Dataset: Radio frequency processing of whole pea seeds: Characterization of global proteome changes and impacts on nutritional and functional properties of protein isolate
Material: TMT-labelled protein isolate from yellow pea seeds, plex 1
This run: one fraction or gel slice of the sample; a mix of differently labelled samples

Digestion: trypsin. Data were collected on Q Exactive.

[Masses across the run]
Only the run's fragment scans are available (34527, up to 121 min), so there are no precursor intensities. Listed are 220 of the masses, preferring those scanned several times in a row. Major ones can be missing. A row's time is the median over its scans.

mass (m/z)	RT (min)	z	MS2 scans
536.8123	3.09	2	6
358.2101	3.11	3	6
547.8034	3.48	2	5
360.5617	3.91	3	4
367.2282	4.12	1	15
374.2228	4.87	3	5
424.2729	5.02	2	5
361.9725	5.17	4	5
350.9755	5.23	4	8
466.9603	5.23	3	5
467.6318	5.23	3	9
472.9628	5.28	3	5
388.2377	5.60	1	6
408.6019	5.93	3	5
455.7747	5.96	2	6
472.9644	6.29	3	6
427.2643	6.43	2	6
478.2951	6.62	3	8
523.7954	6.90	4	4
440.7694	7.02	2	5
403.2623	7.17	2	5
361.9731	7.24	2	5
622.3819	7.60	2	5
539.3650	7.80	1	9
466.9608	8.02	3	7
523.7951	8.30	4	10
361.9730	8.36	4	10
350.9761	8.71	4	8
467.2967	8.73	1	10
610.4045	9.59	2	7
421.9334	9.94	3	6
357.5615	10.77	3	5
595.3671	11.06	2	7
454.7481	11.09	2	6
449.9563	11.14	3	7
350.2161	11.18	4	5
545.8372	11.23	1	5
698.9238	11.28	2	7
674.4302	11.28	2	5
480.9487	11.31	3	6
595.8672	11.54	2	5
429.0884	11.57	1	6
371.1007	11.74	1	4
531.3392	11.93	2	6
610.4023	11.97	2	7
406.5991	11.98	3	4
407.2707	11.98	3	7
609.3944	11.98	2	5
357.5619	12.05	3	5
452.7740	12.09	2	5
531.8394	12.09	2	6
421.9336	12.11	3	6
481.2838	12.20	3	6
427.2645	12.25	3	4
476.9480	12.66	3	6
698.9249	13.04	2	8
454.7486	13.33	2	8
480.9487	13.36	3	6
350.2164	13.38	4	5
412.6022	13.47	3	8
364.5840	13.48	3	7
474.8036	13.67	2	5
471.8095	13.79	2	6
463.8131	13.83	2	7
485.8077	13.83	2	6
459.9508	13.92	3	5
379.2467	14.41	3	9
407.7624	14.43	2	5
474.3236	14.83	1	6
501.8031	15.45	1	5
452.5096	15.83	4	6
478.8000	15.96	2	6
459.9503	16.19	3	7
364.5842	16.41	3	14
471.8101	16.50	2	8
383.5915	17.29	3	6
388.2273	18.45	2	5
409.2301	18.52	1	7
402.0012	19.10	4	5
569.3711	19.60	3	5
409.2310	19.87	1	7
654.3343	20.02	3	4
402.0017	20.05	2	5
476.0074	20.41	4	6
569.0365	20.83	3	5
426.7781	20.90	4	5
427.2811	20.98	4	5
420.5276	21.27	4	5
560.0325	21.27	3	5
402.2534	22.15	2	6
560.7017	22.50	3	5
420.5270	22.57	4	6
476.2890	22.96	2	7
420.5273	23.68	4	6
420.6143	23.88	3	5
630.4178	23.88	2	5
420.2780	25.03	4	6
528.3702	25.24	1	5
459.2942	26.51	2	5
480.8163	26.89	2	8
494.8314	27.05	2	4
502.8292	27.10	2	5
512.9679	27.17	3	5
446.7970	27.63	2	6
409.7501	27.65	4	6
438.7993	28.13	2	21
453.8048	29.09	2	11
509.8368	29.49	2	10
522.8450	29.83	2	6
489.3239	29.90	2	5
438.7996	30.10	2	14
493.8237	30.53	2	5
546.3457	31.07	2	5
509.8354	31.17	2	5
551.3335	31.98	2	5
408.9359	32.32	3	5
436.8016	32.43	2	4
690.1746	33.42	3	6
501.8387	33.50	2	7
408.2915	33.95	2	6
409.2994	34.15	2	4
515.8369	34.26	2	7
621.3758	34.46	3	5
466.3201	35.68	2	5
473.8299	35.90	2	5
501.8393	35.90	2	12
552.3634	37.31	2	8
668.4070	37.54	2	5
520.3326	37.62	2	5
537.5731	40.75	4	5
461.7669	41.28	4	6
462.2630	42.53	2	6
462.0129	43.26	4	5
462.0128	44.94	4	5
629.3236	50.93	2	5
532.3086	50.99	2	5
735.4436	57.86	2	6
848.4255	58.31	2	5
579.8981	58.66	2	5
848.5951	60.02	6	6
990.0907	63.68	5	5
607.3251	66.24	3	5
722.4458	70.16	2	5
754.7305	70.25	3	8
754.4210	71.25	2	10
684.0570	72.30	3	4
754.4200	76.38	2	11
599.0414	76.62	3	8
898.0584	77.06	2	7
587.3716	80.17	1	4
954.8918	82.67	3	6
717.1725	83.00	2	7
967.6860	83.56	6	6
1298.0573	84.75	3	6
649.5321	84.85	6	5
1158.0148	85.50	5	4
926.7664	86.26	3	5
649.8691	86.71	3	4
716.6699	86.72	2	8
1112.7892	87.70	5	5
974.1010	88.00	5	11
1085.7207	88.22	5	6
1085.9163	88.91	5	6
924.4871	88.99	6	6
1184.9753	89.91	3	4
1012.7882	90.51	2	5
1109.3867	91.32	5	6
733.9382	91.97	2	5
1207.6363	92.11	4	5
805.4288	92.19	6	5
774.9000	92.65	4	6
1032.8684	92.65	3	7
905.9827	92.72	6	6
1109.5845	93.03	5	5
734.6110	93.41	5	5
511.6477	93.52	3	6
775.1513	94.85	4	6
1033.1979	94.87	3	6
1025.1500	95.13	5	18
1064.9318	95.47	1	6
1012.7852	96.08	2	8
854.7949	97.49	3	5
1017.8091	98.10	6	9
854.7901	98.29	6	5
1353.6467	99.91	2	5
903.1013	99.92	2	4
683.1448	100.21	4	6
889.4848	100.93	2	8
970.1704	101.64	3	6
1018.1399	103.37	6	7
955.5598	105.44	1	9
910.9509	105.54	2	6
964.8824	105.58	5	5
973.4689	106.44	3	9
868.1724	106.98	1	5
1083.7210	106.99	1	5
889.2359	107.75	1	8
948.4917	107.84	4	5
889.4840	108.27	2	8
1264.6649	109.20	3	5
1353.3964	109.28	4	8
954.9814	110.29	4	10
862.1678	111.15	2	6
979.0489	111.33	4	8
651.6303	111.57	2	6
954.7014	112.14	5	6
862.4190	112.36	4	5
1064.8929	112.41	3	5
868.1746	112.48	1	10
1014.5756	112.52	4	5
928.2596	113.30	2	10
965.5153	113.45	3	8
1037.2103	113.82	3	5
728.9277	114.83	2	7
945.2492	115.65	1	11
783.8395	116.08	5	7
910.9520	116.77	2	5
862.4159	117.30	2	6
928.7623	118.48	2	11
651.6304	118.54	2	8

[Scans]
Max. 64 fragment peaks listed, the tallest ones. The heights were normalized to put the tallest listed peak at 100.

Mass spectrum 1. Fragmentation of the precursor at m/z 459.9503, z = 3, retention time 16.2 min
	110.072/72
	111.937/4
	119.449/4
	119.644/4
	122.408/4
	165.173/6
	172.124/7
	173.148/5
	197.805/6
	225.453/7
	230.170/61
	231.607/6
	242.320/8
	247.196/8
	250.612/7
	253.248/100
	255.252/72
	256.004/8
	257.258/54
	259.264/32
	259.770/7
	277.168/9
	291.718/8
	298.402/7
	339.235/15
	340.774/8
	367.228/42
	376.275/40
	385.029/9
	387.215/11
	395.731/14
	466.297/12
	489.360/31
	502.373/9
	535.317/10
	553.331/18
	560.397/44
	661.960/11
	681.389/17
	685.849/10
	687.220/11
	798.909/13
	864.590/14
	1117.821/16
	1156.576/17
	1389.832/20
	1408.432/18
Proposed sequence: [+229.1629]-HVSQHAIK[+229.1629] [99%]
Protein: 40s ribosomal protein L44e (KIW84_072471, A0A9D4ZUE3)
Peak annotations:
m/z 110.072: imm H
m/z 230.170: cleaved tag
m/z 560.397: y3
m/z 367.228: b1
m/z 376.275: y1
m/z 489.360: y2
m/z 553.331: b3
m/z 681.389: b4
m/z 339.235: a1
m/z 466.297: b2
m/z 535.317: b3-18
m/z 277.168: b3^2+

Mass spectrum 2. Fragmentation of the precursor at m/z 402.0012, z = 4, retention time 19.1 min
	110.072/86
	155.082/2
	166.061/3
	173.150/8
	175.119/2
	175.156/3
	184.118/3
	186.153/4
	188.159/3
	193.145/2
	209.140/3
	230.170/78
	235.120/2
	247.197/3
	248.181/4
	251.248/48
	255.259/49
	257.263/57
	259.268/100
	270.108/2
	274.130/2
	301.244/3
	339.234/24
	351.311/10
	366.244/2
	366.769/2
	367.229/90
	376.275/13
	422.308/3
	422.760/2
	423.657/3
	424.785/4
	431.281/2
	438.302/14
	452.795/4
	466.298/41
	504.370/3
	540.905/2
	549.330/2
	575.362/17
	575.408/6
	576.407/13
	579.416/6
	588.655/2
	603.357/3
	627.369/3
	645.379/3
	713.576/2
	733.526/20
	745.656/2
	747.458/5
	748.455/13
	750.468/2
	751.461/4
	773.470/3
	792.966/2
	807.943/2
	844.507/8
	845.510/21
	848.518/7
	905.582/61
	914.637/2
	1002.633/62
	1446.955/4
Proposed sequence: [+229.1629]-HVHPGDK[+229.1629]K[+229.1629] [99%]
Protein: Dehydrin 2 (Dhn2, O04117)
Peak annotations:
m/z 367.229: b1
m/z 110.072: imm H
m/z 230.170: cleaved tag
m/z 1002.633: y5
m/z 905.582: y4
m/z 466.298: b2
m/z 339.234: a1
m/z 575.362: a3
m/z 438.302: a2
m/z 376.275: y1
m/z 424.785: y3^2+
m/z 603.357: b3
m/z 627.369: int. PGDK[+229.1629]
m/z 184.118: b1^2+
m/z 155.082: int. PG
m/z 235.120: int. HP
m/z 270.108: int. PGD

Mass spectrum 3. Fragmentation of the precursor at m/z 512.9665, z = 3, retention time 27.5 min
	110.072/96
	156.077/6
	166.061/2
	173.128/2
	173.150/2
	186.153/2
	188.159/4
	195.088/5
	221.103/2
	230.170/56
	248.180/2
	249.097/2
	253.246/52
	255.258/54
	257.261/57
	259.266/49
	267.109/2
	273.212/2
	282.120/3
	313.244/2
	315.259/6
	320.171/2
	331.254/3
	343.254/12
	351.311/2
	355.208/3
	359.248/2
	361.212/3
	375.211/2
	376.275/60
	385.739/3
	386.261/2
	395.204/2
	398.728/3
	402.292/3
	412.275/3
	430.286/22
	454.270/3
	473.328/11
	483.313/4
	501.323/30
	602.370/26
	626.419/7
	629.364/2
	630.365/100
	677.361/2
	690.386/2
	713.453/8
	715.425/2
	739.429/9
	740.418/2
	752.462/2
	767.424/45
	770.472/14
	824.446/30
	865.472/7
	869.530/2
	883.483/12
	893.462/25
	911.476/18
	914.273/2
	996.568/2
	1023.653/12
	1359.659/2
Proposed sequence: [+229.1629]-LSAEHGSLHK[+229.1629] [99%]
Protein: Legumin A2 (LEGA2, P15838) (or a close relative)
Peak annotations:
m/z 630.365: b4
m/z 110.072: imm H
m/z 376.275: y1
m/z 230.170: cleaved tag
m/z 767.424: b5
m/z 824.446: b6
m/z 501.323: b3
m/z 602.370: a4
m/z 893.462: b7-18
m/z 430.286: b2
m/z 911.476: b7
m/z 770.472: y5
m/z 883.483: a7
m/z 343.254: b1
m/z 473.328: a3
m/z 739.429: a5
m/z 713.453: y4
m/z 626.419: y3
m/z 315.259: a1
m/z 195.088: int. HG
m/z 483.313: b3-18
m/z 402.292: a2
m/z 412.275: b2-18
m/z 282.120: int. HGS
m/z 454.270: y6^2+
m/z 385.739: y5^2+
m/z 267.109: int. EH
m/z 375.211: b5-18^2+
m/z 359.248: y1-17
m/z 395.204: int. HGSL
m/z 249.097: int. EH-18
m/z 752.462: y5-18

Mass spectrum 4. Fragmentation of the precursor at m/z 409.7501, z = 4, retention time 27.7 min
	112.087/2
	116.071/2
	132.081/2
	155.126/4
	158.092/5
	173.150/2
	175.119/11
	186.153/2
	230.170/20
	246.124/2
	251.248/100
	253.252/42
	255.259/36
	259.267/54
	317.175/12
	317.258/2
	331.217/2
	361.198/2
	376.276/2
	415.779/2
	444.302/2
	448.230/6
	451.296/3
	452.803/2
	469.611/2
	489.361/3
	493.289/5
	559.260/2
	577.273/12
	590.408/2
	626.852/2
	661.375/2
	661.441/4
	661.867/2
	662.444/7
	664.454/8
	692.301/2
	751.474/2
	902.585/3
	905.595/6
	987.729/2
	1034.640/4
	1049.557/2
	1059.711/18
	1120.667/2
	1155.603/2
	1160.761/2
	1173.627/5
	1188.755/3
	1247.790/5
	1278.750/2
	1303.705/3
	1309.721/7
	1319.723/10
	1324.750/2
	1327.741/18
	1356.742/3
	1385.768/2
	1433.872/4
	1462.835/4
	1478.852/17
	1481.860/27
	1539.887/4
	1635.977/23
Proposed sequence: [+229.1629]-K[+229.1629]K[+229.1629]DESWR [90%]
Protein: Seed biotin-containing protein SBP65 (KIW84_057599, A0A9D4X1H4)
Peak annotations:
m/z 1635.977: prec
m/z 230.170: cleaved tag
m/z 1059.711: b3
m/z 577.273: y4
m/z 175.119: y1
m/z 448.230: y3
m/z 158.092: y1-17
m/z 1188.755: b4
m/z 559.260: y4-18
m/z 1160.761: a4
m/z 1049.557: y6
m/z 692.301: y5
m/z 112.087: imm R-17
m/z 361.198: y2

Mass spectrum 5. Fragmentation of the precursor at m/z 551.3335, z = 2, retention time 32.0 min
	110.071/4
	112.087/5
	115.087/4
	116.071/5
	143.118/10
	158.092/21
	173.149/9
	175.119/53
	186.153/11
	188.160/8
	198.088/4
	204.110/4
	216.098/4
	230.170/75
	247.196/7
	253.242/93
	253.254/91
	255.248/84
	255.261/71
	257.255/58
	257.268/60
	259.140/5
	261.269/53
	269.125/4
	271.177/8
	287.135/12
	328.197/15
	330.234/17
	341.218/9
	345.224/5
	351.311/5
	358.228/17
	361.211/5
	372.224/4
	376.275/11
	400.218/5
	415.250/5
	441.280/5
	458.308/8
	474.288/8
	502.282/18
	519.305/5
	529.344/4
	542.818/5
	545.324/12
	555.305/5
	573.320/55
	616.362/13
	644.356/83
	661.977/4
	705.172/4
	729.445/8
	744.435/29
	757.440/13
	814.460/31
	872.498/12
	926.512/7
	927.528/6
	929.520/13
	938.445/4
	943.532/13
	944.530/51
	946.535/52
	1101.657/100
Proposed sequence: [+229.1629]-QGSAAIGLR [99%]
Protein: Proteasome subunit alpha type-6 (KIW84_060180, A0A9D4W288)
Peak annotations:
m/z 1101.657: prec
m/z 644.356: b5
m/z 230.170: cleaved tag
m/z 573.320: b4
m/z 175.119: y1
m/z 814.460: b7
m/z 744.435: y8
m/z 158.092: y1-17
m/z 502.282: b3
m/z 330.234: a1
m/z 358.228: b1
m/z 328.197: y3-17
m/z 616.362: a5
m/z 757.440: b6
m/z 287.135: int. GSAA
m/z 545.324: a4
m/z 474.288: a3
m/z 729.445: a6
m/z 458.308: y4
m/z 271.177: y2-17
m/z 345.224: y3
m/z 542.818: prec-17^2+
m/z 441.280: y4-17
m/z 112.087: imm R-17
m/z 415.250: b2
m/z 555.305: b4-18
m/z 198.088: int. GSA-18
m/z 529.344: y5
m/z 216.098: int. GSA

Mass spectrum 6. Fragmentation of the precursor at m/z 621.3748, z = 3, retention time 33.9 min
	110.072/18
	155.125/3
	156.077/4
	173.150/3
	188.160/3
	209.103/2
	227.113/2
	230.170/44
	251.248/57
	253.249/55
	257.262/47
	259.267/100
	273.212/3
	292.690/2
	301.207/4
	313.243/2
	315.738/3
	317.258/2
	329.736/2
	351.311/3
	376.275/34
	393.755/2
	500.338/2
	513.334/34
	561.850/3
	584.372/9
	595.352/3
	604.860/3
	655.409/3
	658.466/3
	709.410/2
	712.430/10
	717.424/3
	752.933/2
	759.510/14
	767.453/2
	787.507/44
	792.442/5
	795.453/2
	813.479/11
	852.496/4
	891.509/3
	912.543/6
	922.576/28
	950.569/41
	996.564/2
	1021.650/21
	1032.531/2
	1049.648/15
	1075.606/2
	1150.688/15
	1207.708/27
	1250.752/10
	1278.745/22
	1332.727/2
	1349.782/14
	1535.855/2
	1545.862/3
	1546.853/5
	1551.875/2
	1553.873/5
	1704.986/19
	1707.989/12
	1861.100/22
Proposed sequence: [+229.1629]-AK[+229.1629]EYVTGAAHK[+229.1629] [99%]
Protein: Uncharacterized protein (KIW84_040763, A0A9D5AKI1)
Peak annotations:
m/z 230.170: cleaved tag
m/z 787.507: b3
m/z 950.569: b4
m/z 376.275: y1
m/z 513.334: y2
m/z 922.576: a4
m/z 1207.708: b7
m/z 1278.745: b8
m/z 1021.650: a5
m/z 110.072: imm H
m/z 1049.648: b5
m/z 1150.688: b6
m/z 1349.782: b9
m/z 759.510: a3
m/z 813.479: y6
m/z 1250.752: a8
m/z 712.430: y5
m/z 584.372: y3
m/z 912.543: y7
m/z 301.207: b1
m/z 273.212: a1
m/z 655.409: y4
m/z 595.352: b7-18^2+
m/z 658.466: b2
m/z 209.103: int. AH
m/z 292.690: y3^2+
m/z 329.736: b2^2+
m/z 1075.606: y8

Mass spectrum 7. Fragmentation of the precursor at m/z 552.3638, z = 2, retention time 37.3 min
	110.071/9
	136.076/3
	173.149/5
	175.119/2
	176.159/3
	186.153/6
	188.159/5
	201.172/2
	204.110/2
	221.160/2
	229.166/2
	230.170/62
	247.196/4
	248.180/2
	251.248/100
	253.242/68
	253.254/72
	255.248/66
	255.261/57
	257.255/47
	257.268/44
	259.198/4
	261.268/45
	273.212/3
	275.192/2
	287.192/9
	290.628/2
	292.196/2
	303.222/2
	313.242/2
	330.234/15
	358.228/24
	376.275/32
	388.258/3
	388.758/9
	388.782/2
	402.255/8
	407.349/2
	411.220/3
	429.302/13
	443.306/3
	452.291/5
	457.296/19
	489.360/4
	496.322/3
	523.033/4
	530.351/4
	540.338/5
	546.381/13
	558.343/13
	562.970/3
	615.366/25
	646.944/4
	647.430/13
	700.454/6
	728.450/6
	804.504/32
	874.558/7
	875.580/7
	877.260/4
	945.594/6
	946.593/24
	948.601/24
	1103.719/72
Proposed sequence: [+229.1629]-GAVTGIK[+229.1629] [95%]
Protein: Cysteine protease rd19d (KIW84_064902, A0A9D5A9N9)
Peak annotations:
m/z 1103.719: prec
m/z 230.170: cleaved tag
m/z 376.275: y1
m/z 615.366: b5
m/z 358.228: b2
m/z 457.296: b3
m/z 330.234: a2
m/z 647.430: y4
m/z 429.302: a3
m/z 558.343: b4
m/z 546.381: y3
m/z 287.192: b1
m/z 728.450: b6
m/z 700.454: a6
m/z 540.338: b4-18
m/z 489.360: y2
m/z 530.351: a4
m/z 259.198: a1

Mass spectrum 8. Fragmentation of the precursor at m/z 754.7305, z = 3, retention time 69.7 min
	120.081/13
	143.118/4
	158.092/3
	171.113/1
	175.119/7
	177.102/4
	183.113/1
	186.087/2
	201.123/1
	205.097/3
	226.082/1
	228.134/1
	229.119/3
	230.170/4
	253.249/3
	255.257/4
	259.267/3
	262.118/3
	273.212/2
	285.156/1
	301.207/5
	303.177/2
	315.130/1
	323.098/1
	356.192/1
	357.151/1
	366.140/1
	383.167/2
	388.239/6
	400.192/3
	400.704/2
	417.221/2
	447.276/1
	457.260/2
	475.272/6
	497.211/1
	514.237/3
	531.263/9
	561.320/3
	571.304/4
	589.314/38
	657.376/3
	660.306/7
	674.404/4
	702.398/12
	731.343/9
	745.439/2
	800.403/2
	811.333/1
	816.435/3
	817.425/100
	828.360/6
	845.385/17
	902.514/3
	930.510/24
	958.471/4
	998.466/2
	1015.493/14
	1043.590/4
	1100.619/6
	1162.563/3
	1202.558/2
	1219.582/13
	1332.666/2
Proposed sequence: [+229.1629]-ASSNLDLLGFGINAENNQR [99%]
Protein: Vicilin (P13918)
Peak annotations:
m/z 817.425: b6
m/z 589.314: b4
m/z 930.510: b7
m/z 845.385: y7
m/z 1015.493: y9
m/z 120.081: imm F
m/z 1219.582: y11
m/z 702.398: b5
m/z 531.263: y4
m/z 731.343: y6
m/z 660.306: y5
m/z 175.119: y1
m/z 828.360: y7-17
m/z 388.239: b2
m/z 475.272: b3
m/z 1100.619: b9
m/z 301.207: b1
m/z 674.404: a5
m/z 958.471: y8
m/z 571.304: b4-18
m/z 230.170: cleaved tag
m/z 177.102: int. GF-28
m/z 143.118: int. LG-28
m/z 1043.590: b8
m/z 205.097: int. GF
m/z 514.237: y4-17
m/z 1162.563: y10
m/z 561.320: a4
m/z 229.119: int. LD
m/z 902.514: a7
m/z 158.092: y1-17
m/z 262.118: int. GFG
m/z 400.192: y3-17
m/z 1332.666: y12
m/z 998.466: y9-17
m/z 800.403: b6-17
m/z 417.221: y3
m/z 457.260: b3-18
m/z 303.177: y2
m/z 273.212: a1
m/z 1202.558: y11-17
m/z 186.087: int. NA
m/z 171.113: int. LG
m/z 447.276: a3
m/z 285.156: int. GIN
m/z 315.130: int. NAE
m/z 357.151: int. NNQ
m/z 201.123: int. LD-28
m/z 356.192: int. GINA
m/z 228.134: int. NL

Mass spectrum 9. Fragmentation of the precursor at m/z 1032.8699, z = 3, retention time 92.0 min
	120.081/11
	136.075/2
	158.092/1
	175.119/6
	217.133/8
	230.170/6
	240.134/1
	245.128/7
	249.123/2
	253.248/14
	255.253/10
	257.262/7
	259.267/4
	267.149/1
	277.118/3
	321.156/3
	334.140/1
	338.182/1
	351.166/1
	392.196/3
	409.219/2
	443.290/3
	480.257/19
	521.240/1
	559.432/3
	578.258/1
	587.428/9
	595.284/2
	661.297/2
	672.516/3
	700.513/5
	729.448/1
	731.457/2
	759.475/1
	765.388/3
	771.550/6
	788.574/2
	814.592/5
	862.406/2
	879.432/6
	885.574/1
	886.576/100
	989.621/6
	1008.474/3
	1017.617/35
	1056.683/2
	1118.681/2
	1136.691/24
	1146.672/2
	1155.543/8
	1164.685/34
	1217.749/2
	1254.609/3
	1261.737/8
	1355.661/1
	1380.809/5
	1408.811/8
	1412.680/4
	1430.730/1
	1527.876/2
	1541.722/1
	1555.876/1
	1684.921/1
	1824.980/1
Proposed sequence: [+229.1629]-K[+229.1629]IADMFPFFEGTVFENGIDAAYR [99%]
Protein: Albumin-2 (P08688)
Peak annotations:
m/z 886.576: b4
m/z 1017.617: b5
m/z 1164.685: b6
m/z 1136.691: a6
m/z 480.257: y4
m/z 120.081: imm F
m/z 587.428: b1
m/z 217.133: int. FP-28
m/z 1261.737: b7
m/z 1408.811: b8
m/z 1155.543: y10
m/z 245.128: int. FP
m/z 230.170: cleaved tag
m/z 989.621: a5
m/z 175.119: y1
m/z 771.550: b3
m/z 879.432: y8
m/z 1380.809: a8
m/z 700.513: b2
m/z 1412.680: y13
m/z 277.118: int. FE
m/z 672.516: a2
m/z 1254.609: y11
m/z 321.156: y2-17
m/z 559.432: a1
m/z 392.196: y3-17
m/z 1008.474: y9
m/z 765.388: y7
m/z 136.075: imm Y
m/z 595.284: y5
m/z 1146.672: b6-18
m/z 249.123: int. FE-28
m/z 1527.876: a9
m/z 862.406: y8-17
m/z 409.219: y3
m/z 158.092: y1-17
m/z 1355.661: y12
m/z 1541.722: y14
m/z 1684.921: b10
m/z 338.182: y2
m/z 1555.876: b9
m/z 1824.980: b12-18
m/z 578.258: y5-17
m/z 334.140: int. FEG
m/z 521.240: int. PFFE

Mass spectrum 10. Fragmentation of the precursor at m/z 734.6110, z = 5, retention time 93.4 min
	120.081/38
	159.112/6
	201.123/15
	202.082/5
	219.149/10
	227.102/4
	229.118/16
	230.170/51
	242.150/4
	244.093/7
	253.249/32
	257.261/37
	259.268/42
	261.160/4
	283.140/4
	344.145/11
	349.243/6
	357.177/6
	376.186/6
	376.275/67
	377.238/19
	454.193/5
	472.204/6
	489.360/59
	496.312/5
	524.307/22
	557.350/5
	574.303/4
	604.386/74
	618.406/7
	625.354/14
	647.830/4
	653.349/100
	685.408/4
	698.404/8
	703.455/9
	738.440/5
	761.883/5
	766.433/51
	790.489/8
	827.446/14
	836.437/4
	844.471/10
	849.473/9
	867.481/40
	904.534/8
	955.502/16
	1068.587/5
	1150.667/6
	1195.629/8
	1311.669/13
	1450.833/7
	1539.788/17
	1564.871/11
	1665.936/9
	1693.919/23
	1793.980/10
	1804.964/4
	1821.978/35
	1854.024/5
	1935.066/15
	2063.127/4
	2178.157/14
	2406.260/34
Proposed sequence: [+229.1629]-FFELTPEK[+229.1629]NQ[+0.9840]QLQDLDLFVNSVDLK[+229.1629] [40%] / [+229.1629]-FFEITPEK[+229.1629]NQ[+0.9840]QLQDLDIFVNSVDIK[+229.1629] [40%] / [+229.1629]-FFELTPEK[+229.1629]N[+0.9840]QQLQDLDLFVNSVDLK[+229.1629] [15%]
Protein: Vicilin 47k (vc-2, D3VNE2)
Peak annotations for the leading candidate:
m/z 653.349: b3
m/z 604.386: y3
m/z 376.275: y1
m/z 489.360: y2
m/z 230.170: cleaved tag
m/z 766.433: b4
m/z 867.481: b5
m/z 120.081: imm F
m/z 1821.978: b11
m/z 2406.260: b16
m/z 1693.919: b10
m/z 524.307: b2
m/z 377.238: b1
m/z 955.502: int. PEK[+229.1629]NQ[+0.9840]Q
m/z 229.118: int. DL
m/z 1935.066: b12
m/z 201.123: int. DL-28
m/z 2178.157: b14
m/z 827.446: int. PEK[+229.1629]NQ[+0.9840]
m/z 625.354: a3
m/z 344.145: int. DLD
m/z 1564.871: b9
m/z 1793.980: a11
m/z 703.455: y4
m/z 849.473: b5-18
m/z 904.534: y6
m/z 790.489: y5
m/z 698.404: int. PEK[+229.1629]N
m/z 244.093: int. NQ[+0.9840]
m/z 1450.833: b8
m/z 472.204: int. QDLD
m/z 376.186: int. DLF
m/z 349.243: a1
m/z 357.177: int. LQD
m/z 1150.667: y8
m/z 496.312: a2
m/z 202.082: int. NS
m/z 738.440: a4
m/z 1804.964: b11-17
m/z 242.150: int. QL
m/z 227.102: int. PE
m/z 261.160: int. LF
m/z 685.408: int. TPEK[+229.1629]
m/z 2063.127: b13

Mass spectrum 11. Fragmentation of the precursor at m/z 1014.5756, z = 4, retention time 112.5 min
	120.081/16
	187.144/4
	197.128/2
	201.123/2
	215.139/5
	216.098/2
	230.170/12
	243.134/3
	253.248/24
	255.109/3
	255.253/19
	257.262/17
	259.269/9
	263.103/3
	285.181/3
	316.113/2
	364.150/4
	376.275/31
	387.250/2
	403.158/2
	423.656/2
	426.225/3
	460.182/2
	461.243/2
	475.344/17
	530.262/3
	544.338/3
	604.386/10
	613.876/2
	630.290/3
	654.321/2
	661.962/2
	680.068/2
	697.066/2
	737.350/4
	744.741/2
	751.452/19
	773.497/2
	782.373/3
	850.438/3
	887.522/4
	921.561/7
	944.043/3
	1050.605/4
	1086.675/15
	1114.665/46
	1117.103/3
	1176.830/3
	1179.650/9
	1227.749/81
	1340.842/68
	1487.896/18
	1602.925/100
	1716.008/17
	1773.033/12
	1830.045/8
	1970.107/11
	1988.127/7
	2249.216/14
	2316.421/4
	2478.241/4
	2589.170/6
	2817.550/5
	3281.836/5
Proposed sequence: [+229.1629]-K[+229.1629]GEQNVLIFDLGGGTFDVSLLTIEEGIFEVK[+229.1629] [99%]
Protein: Heat shock protein hsp70 (hsp70, Q40980)
Peak annotations:
m/z 1602.925: b10
m/z 1227.749: b7
m/z 1340.842: b8
m/z 1114.665: b6
m/z 376.275: y1
m/z 751.452: y4
m/z 1487.896: b9
m/z 1716.008: b11
m/z 475.344: y2
m/z 120.081: imm F
m/z 1086.675: a6
m/z 230.170: cleaved tag
m/z 1773.033: b12
m/z 1970.107: b15-18
m/z 604.386: y3
m/z 1179.650: y8
m/z 1830.045: b13
m/z 921.561: y6
m/z 1988.127: b15
m/z 215.139: int. LT
m/z 1050.605: y7
m/z 187.144: int. LT-28
m/z 364.150: int. TFD
m/z 1117.103: b17-17^2+
m/z 263.103: int. FD
m/z 944.043: b14^2+
m/z 243.134: int. IE
m/z 201.123: int. SL
m/z 216.098: int. GGT
m/z 197.128: int. LT-18
m/z 316.113: int. EEG
m/z 387.250: b3^2+
m/z 773.497: b3

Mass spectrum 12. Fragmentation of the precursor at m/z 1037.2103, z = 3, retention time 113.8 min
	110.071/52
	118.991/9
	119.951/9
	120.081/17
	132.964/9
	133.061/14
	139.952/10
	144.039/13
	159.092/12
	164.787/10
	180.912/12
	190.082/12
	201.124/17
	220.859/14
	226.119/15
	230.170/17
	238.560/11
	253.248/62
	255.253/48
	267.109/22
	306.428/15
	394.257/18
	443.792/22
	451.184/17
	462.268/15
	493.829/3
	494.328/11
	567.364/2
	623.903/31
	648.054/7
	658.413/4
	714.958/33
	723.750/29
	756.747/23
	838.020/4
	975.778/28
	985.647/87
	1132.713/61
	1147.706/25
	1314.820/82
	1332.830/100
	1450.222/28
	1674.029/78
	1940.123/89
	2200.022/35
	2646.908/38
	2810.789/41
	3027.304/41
Proposed sequence: [+229.1629]-K[+229.1629]AEVVFLSIVEHEVEFWNMSSGN [90%]
Protein: aminopyrimidine aminohydrolase (KIW84_040874, A0A9D4X6M2)
Peak annotations:
m/z 1332.830: b8
m/z 1940.123: b13
m/z 985.647: b5
m/z 1314.820: b8-18
m/z 1674.029: b11
m/z 1132.713: b6
m/z 110.071: imm H
m/z 267.109: int. EH
m/z 443.792: b4^2+
m/z 394.257: b3^2+
m/z 120.081: imm F
m/z 230.170: cleaved tag
m/z 201.124: int. LS
m/z 133.061: y1
m/z 190.082: y2
m/z 159.092: imm W

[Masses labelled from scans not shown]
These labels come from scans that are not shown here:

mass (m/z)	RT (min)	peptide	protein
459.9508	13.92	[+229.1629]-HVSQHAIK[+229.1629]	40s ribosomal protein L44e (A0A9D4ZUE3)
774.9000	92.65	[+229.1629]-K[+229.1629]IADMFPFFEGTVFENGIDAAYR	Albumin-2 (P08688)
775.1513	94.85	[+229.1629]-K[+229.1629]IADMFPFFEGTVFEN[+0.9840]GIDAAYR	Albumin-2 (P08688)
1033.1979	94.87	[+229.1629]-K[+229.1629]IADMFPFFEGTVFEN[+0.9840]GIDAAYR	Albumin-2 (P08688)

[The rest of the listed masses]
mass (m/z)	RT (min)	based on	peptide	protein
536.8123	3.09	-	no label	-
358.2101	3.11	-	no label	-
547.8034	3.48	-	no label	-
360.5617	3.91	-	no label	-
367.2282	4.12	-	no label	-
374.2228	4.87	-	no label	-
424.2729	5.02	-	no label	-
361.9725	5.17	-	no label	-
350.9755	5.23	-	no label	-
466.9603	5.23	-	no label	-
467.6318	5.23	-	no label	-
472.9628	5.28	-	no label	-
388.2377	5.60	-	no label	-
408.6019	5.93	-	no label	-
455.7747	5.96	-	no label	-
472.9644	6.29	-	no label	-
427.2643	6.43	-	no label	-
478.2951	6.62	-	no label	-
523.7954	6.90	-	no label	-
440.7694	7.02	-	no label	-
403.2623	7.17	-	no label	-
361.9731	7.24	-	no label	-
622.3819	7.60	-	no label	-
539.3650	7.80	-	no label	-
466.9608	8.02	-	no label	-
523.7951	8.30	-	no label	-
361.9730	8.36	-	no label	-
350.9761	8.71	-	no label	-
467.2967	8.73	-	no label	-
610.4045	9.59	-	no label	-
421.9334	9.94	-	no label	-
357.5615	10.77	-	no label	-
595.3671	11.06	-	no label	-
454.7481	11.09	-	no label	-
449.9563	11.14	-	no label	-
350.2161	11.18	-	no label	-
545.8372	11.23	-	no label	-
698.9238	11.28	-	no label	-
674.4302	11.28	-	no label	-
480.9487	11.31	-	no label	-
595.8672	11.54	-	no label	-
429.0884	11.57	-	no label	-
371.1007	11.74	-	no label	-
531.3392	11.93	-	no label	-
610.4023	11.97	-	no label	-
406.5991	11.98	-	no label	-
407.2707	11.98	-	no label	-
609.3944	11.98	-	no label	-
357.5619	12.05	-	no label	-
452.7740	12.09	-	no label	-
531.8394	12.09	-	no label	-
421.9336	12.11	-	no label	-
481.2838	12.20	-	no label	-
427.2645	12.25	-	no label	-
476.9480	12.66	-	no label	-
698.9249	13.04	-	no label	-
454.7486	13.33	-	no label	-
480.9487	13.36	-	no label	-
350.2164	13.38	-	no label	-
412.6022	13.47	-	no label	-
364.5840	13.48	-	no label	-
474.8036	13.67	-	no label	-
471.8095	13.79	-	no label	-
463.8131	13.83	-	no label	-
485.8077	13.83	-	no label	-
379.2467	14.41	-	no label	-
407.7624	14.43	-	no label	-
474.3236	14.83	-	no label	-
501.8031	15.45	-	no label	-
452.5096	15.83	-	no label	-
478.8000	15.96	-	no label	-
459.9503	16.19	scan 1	[+229.1629]-HVSQHAIK[+229.1629]	40s ribosomal protein L44e (A0A9D4ZUE3)
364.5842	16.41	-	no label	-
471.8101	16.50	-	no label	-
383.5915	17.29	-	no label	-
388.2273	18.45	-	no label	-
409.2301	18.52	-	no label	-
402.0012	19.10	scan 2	[+229.1629]-HVHPGDK[+229.1629]K[+229.1629]	Dhn2
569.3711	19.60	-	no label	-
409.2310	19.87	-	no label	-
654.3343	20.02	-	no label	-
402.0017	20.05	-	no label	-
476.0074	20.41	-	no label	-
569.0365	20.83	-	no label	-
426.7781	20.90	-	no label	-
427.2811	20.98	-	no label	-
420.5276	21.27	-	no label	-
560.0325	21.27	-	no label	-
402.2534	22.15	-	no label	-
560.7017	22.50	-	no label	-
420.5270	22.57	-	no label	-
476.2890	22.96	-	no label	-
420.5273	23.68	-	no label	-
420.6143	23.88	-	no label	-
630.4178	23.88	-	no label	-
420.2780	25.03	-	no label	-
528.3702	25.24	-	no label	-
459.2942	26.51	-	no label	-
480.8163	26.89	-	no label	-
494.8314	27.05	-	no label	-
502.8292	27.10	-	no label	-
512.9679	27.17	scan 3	[+229.1629]-LSAEHGSLHK[+229.1629]	LEGA2 (or a close relative)
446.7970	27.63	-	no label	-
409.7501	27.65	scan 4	[+229.1629]-K[+229.1629]K[+229.1629]DESWR	Seed biotin-containing protein SBP65 (A0A9D4X1H4)
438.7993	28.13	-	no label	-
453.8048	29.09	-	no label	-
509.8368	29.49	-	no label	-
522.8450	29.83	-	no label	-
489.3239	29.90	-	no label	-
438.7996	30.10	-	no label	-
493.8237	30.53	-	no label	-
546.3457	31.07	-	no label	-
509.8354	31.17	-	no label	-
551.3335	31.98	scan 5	[+229.1629]-QGSAAIGLR	Proteasome subunit alpha type-6 (A0A9D4W288)
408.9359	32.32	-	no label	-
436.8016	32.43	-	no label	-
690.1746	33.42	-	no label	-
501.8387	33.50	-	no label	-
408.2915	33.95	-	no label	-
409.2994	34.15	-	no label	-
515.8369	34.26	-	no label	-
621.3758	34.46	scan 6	[+229.1629]-AK[+229.1629]EYVTGAAHK[+229.1629]	Uncharacterized protein (A0A9D5AKI1)
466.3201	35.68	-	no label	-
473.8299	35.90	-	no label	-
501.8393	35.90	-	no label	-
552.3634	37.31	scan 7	[+229.1629]-GAVTGIK[+229.1629]	Cysteine protease rd19d (A0A9D5A9N9)
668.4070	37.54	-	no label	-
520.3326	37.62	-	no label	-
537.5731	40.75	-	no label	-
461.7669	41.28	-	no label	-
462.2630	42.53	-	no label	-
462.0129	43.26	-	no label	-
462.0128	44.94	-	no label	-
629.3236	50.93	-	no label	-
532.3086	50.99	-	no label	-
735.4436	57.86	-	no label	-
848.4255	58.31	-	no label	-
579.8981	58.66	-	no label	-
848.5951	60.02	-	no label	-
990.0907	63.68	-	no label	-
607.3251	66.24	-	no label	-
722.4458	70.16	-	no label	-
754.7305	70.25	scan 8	[+229.1629]-ASSNLDLLGFGINAENNQR	Vicilin (P13918)
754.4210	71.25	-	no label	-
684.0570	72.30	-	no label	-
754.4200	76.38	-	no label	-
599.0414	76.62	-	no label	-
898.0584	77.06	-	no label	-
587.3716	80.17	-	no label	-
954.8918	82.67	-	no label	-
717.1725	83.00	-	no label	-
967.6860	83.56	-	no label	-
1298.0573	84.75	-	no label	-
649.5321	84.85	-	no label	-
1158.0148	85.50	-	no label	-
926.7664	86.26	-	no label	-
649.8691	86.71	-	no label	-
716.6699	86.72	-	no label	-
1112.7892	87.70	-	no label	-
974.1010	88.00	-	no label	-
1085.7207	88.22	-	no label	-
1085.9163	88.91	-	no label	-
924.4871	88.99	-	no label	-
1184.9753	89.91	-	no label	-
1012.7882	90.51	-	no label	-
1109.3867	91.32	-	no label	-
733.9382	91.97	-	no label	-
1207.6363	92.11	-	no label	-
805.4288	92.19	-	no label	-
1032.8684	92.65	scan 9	[+229.1629]-K[+229.1629]IADMFPFFEGTVFENGIDAAYR	Albumin-2 (P08688)
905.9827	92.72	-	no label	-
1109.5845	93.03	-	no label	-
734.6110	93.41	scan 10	[+229.1629]-FFELTPEK[+229.1629]NQ[+0.9840]QLQDLDLFVNSVDLK[+229.1629] (site uncertain)	vc-2
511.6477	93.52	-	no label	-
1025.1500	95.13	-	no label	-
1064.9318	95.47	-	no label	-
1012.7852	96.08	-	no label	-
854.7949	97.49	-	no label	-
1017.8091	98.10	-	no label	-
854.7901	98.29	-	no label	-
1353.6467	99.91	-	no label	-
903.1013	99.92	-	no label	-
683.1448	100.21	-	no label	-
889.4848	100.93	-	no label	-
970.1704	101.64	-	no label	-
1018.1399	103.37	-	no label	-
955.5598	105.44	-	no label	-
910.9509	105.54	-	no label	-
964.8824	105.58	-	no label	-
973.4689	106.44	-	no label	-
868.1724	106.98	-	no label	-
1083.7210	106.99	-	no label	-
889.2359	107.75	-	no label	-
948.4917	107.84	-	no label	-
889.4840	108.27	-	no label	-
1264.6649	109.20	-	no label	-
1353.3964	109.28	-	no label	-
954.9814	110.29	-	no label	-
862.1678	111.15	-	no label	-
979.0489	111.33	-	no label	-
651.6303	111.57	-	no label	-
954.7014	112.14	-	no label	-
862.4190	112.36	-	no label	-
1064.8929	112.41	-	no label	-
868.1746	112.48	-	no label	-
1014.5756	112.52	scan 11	[+229.1629]-K[+229.1629]GEQNVLIFDLGGGTFDVSLLTIEEGIFEVK[+229.1629]	hsp70
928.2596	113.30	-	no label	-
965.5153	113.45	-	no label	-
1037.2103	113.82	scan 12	[+229.1629]-K[+229.1629]AEVVFLSIVEHEVEFWNMSSGN	aminopyrimidine aminohydrolase (A0A9D4X6M2)
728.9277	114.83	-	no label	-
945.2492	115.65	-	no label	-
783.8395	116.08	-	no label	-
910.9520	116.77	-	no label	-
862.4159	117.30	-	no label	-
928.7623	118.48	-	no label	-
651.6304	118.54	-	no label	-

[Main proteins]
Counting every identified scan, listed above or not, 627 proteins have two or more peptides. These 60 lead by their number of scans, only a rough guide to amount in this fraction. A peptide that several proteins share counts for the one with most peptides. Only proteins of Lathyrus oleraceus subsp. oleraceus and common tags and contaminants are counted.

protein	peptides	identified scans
Vicilin (P13918)	77	309
Legumin J (LEGJ, P05692)	36	224
Vicilin 47k (vc-2, D3VNE2)	54	207
Convicilin (cvc, Q9M3X6)	61	202
Legumin A2 (LEGA2, P15838)	48	179
Cupin type-1 domain-containing protein (KIW84_050650, A0A9D5AEW2)	32	166
Cupin type-1 domain-containing protein (KIW84_063801, A0A9D4W9W0)	28	114
p54 protein (p54, O49927)	30	113
Cupin type-1 domain-containing protein (KIW84_032049, A0A9D4XTC5)	36	103
Albumin-2 (P08688)	22	102
Heat shock protein hsp70 (hsp70, Q40980)	43	75
Seed linoleate 9S-lipoxygenase-3 (LOX1.3, P09918)	29	73
Cupin type-1 domain-containing protein (KIW84_061704, A0A9D4W4Y0)	9	57
Seed linoleate 9S-lipoxygenase-2 (LOX1.2, P14856)	24	47
Lectin (LECA, P02867)	12	41
Convicilin (CVCA, P13915)	16	38
Cupin type-1 domain-containing protein (KIW84_024656, A0A9D5BCZ9)	16	37
NADPH-dependent aldehyde reductase 1 (KIW84_030484, A0A9D4XPH4)	15	37
Protein disulfide-isomerase (KIW84_052612, A0A9D4WP68)	16	35
Pre-tRNA nuclear export protein (KIW84_061329, A0A9D4W256)	18	33
Legumin A (LEGA, P02857)	8	33
Seed biotin-containing protein SBP65 (SBP65, Q41060)	10	32
Glyceraldehyde-3-phosphate dehydrogenase, cytosolic (GAPC1, P34922)	15	30
Phosphoglycerate kinase (KIW84_010284, A0A9D5BBA5)	14	28
dihydropyrimidinase (KIW84_020585, A0A9D4Y6S0)	12	27
NADPH-dependent aldehyde reductase 1 (KIW84_040221, A0A9D4X4R2)	9	27
Elongation factor 1-alpha (KIW84_012118, A0A9D5BGT4)	11	26
Luminal-binding protein 4 (KIW84_070671, A0A9D4ZUR5)	15	25
Alcohol dehydrogenase 1 (P12886)	13	25
Ferritin-1, chloroplastic (P19975)	12	25
Trypsin (P00761, Sus scrofa), a common contaminant	3	25
Cupin type-1 domain-containing protein (KIW84_056028, A0A9D4X1R0)	13	24
Triose-phosphate isomerase (KIW84_057850, A0A9D5ANH2)	13	24
phosphopyruvate hydratase (KIW84_031434, A0A9D4XT24)	9	24
5-methyltetrahydropteroyltriglutamate--homocysteine S-methyltransferase (KIW84_032937, A0A068LJH6)	13	22
ATP synthase subunit beta (KIW84_065960, A0A9D4WEE2)	12	22
Formate dehydrogenase, mitochondrial (KIW84_011478, A0A9D5BF11)	11	22
Fructose-bisphosphate aldolase, cytoplasmic isozyme 2 (P46257)	10	22
Aminopeptidase (KIW84_051242, A0A9D4WJM1)	13	21
thioredoxin-dependent peroxiredoxin (KIW84_072235, A0A9D4ZWX1)	12	21
Aldehyde dehydrogenase family 7 member A1 (P25795)	11	21
Uncharacterized protein (KIW84_040763, A0A9D5AKI1)	10	21
Annexin (KIW84_056064, A0A9D4WX61)	8	21
STI1 domain-containing protein (KIW84_042089, A0A9D4XES0)	7	21
SHSP domain-containing protein (KIW84_072971, A0A9D4VPL3)	13	20
Malate dehydrogenase (KIW84_063357, A0A9D4W9U4)	11	20
Histidine kinase/HSP90-like ATPase domain-containing protein (KIW84_054678, A0A9D5AIS4)	14	18
Probable UDP-arabinopyranose mutase 1 (UPTG, O04300)	10	17
Alpha-1,4 glucan phosphorylase (KIW84_011729, A0A9D5BFS4)	9	17
Poly [ADP-ribose] polymerase (KIW84_074439, A0A9D4VTX5)	7	17
60S ribosomal protein L3 (KIW84_065169, A0A9D4WFY5)	7	17
RNA helicase (KIW84_013648, Q8H1A5)	9	16
Peptidyl-prolyl cis-trans isomerase (KIW84_074055, A0A9D4VQB0)	7	16
Oil body-associated protein 1A (KIW84_052913, A0A9D4WRN6)	6	16
Aconitate hydratase (KIW84_024425, A0A9D4YK54)	12	15
Low-temperature-induced 65 kDa protein (KIW84_012911, A0A9D5BIT4)	9	15
Glucose-6-phosphate isomerase (KIW84_011990, A0A9D5BGG4)	9	15
Aminoaldehyde dehydrogenase 2, peroxisomal (AMADH2, Q93YB2)	8	15
Chaperonin CPN60-2, mitochondrial (KIW84_064624, A0A9D5ABC0)	12	14
Phosphoglucomutase, cytoplasmic (PGM1, Q9SM60)	10	14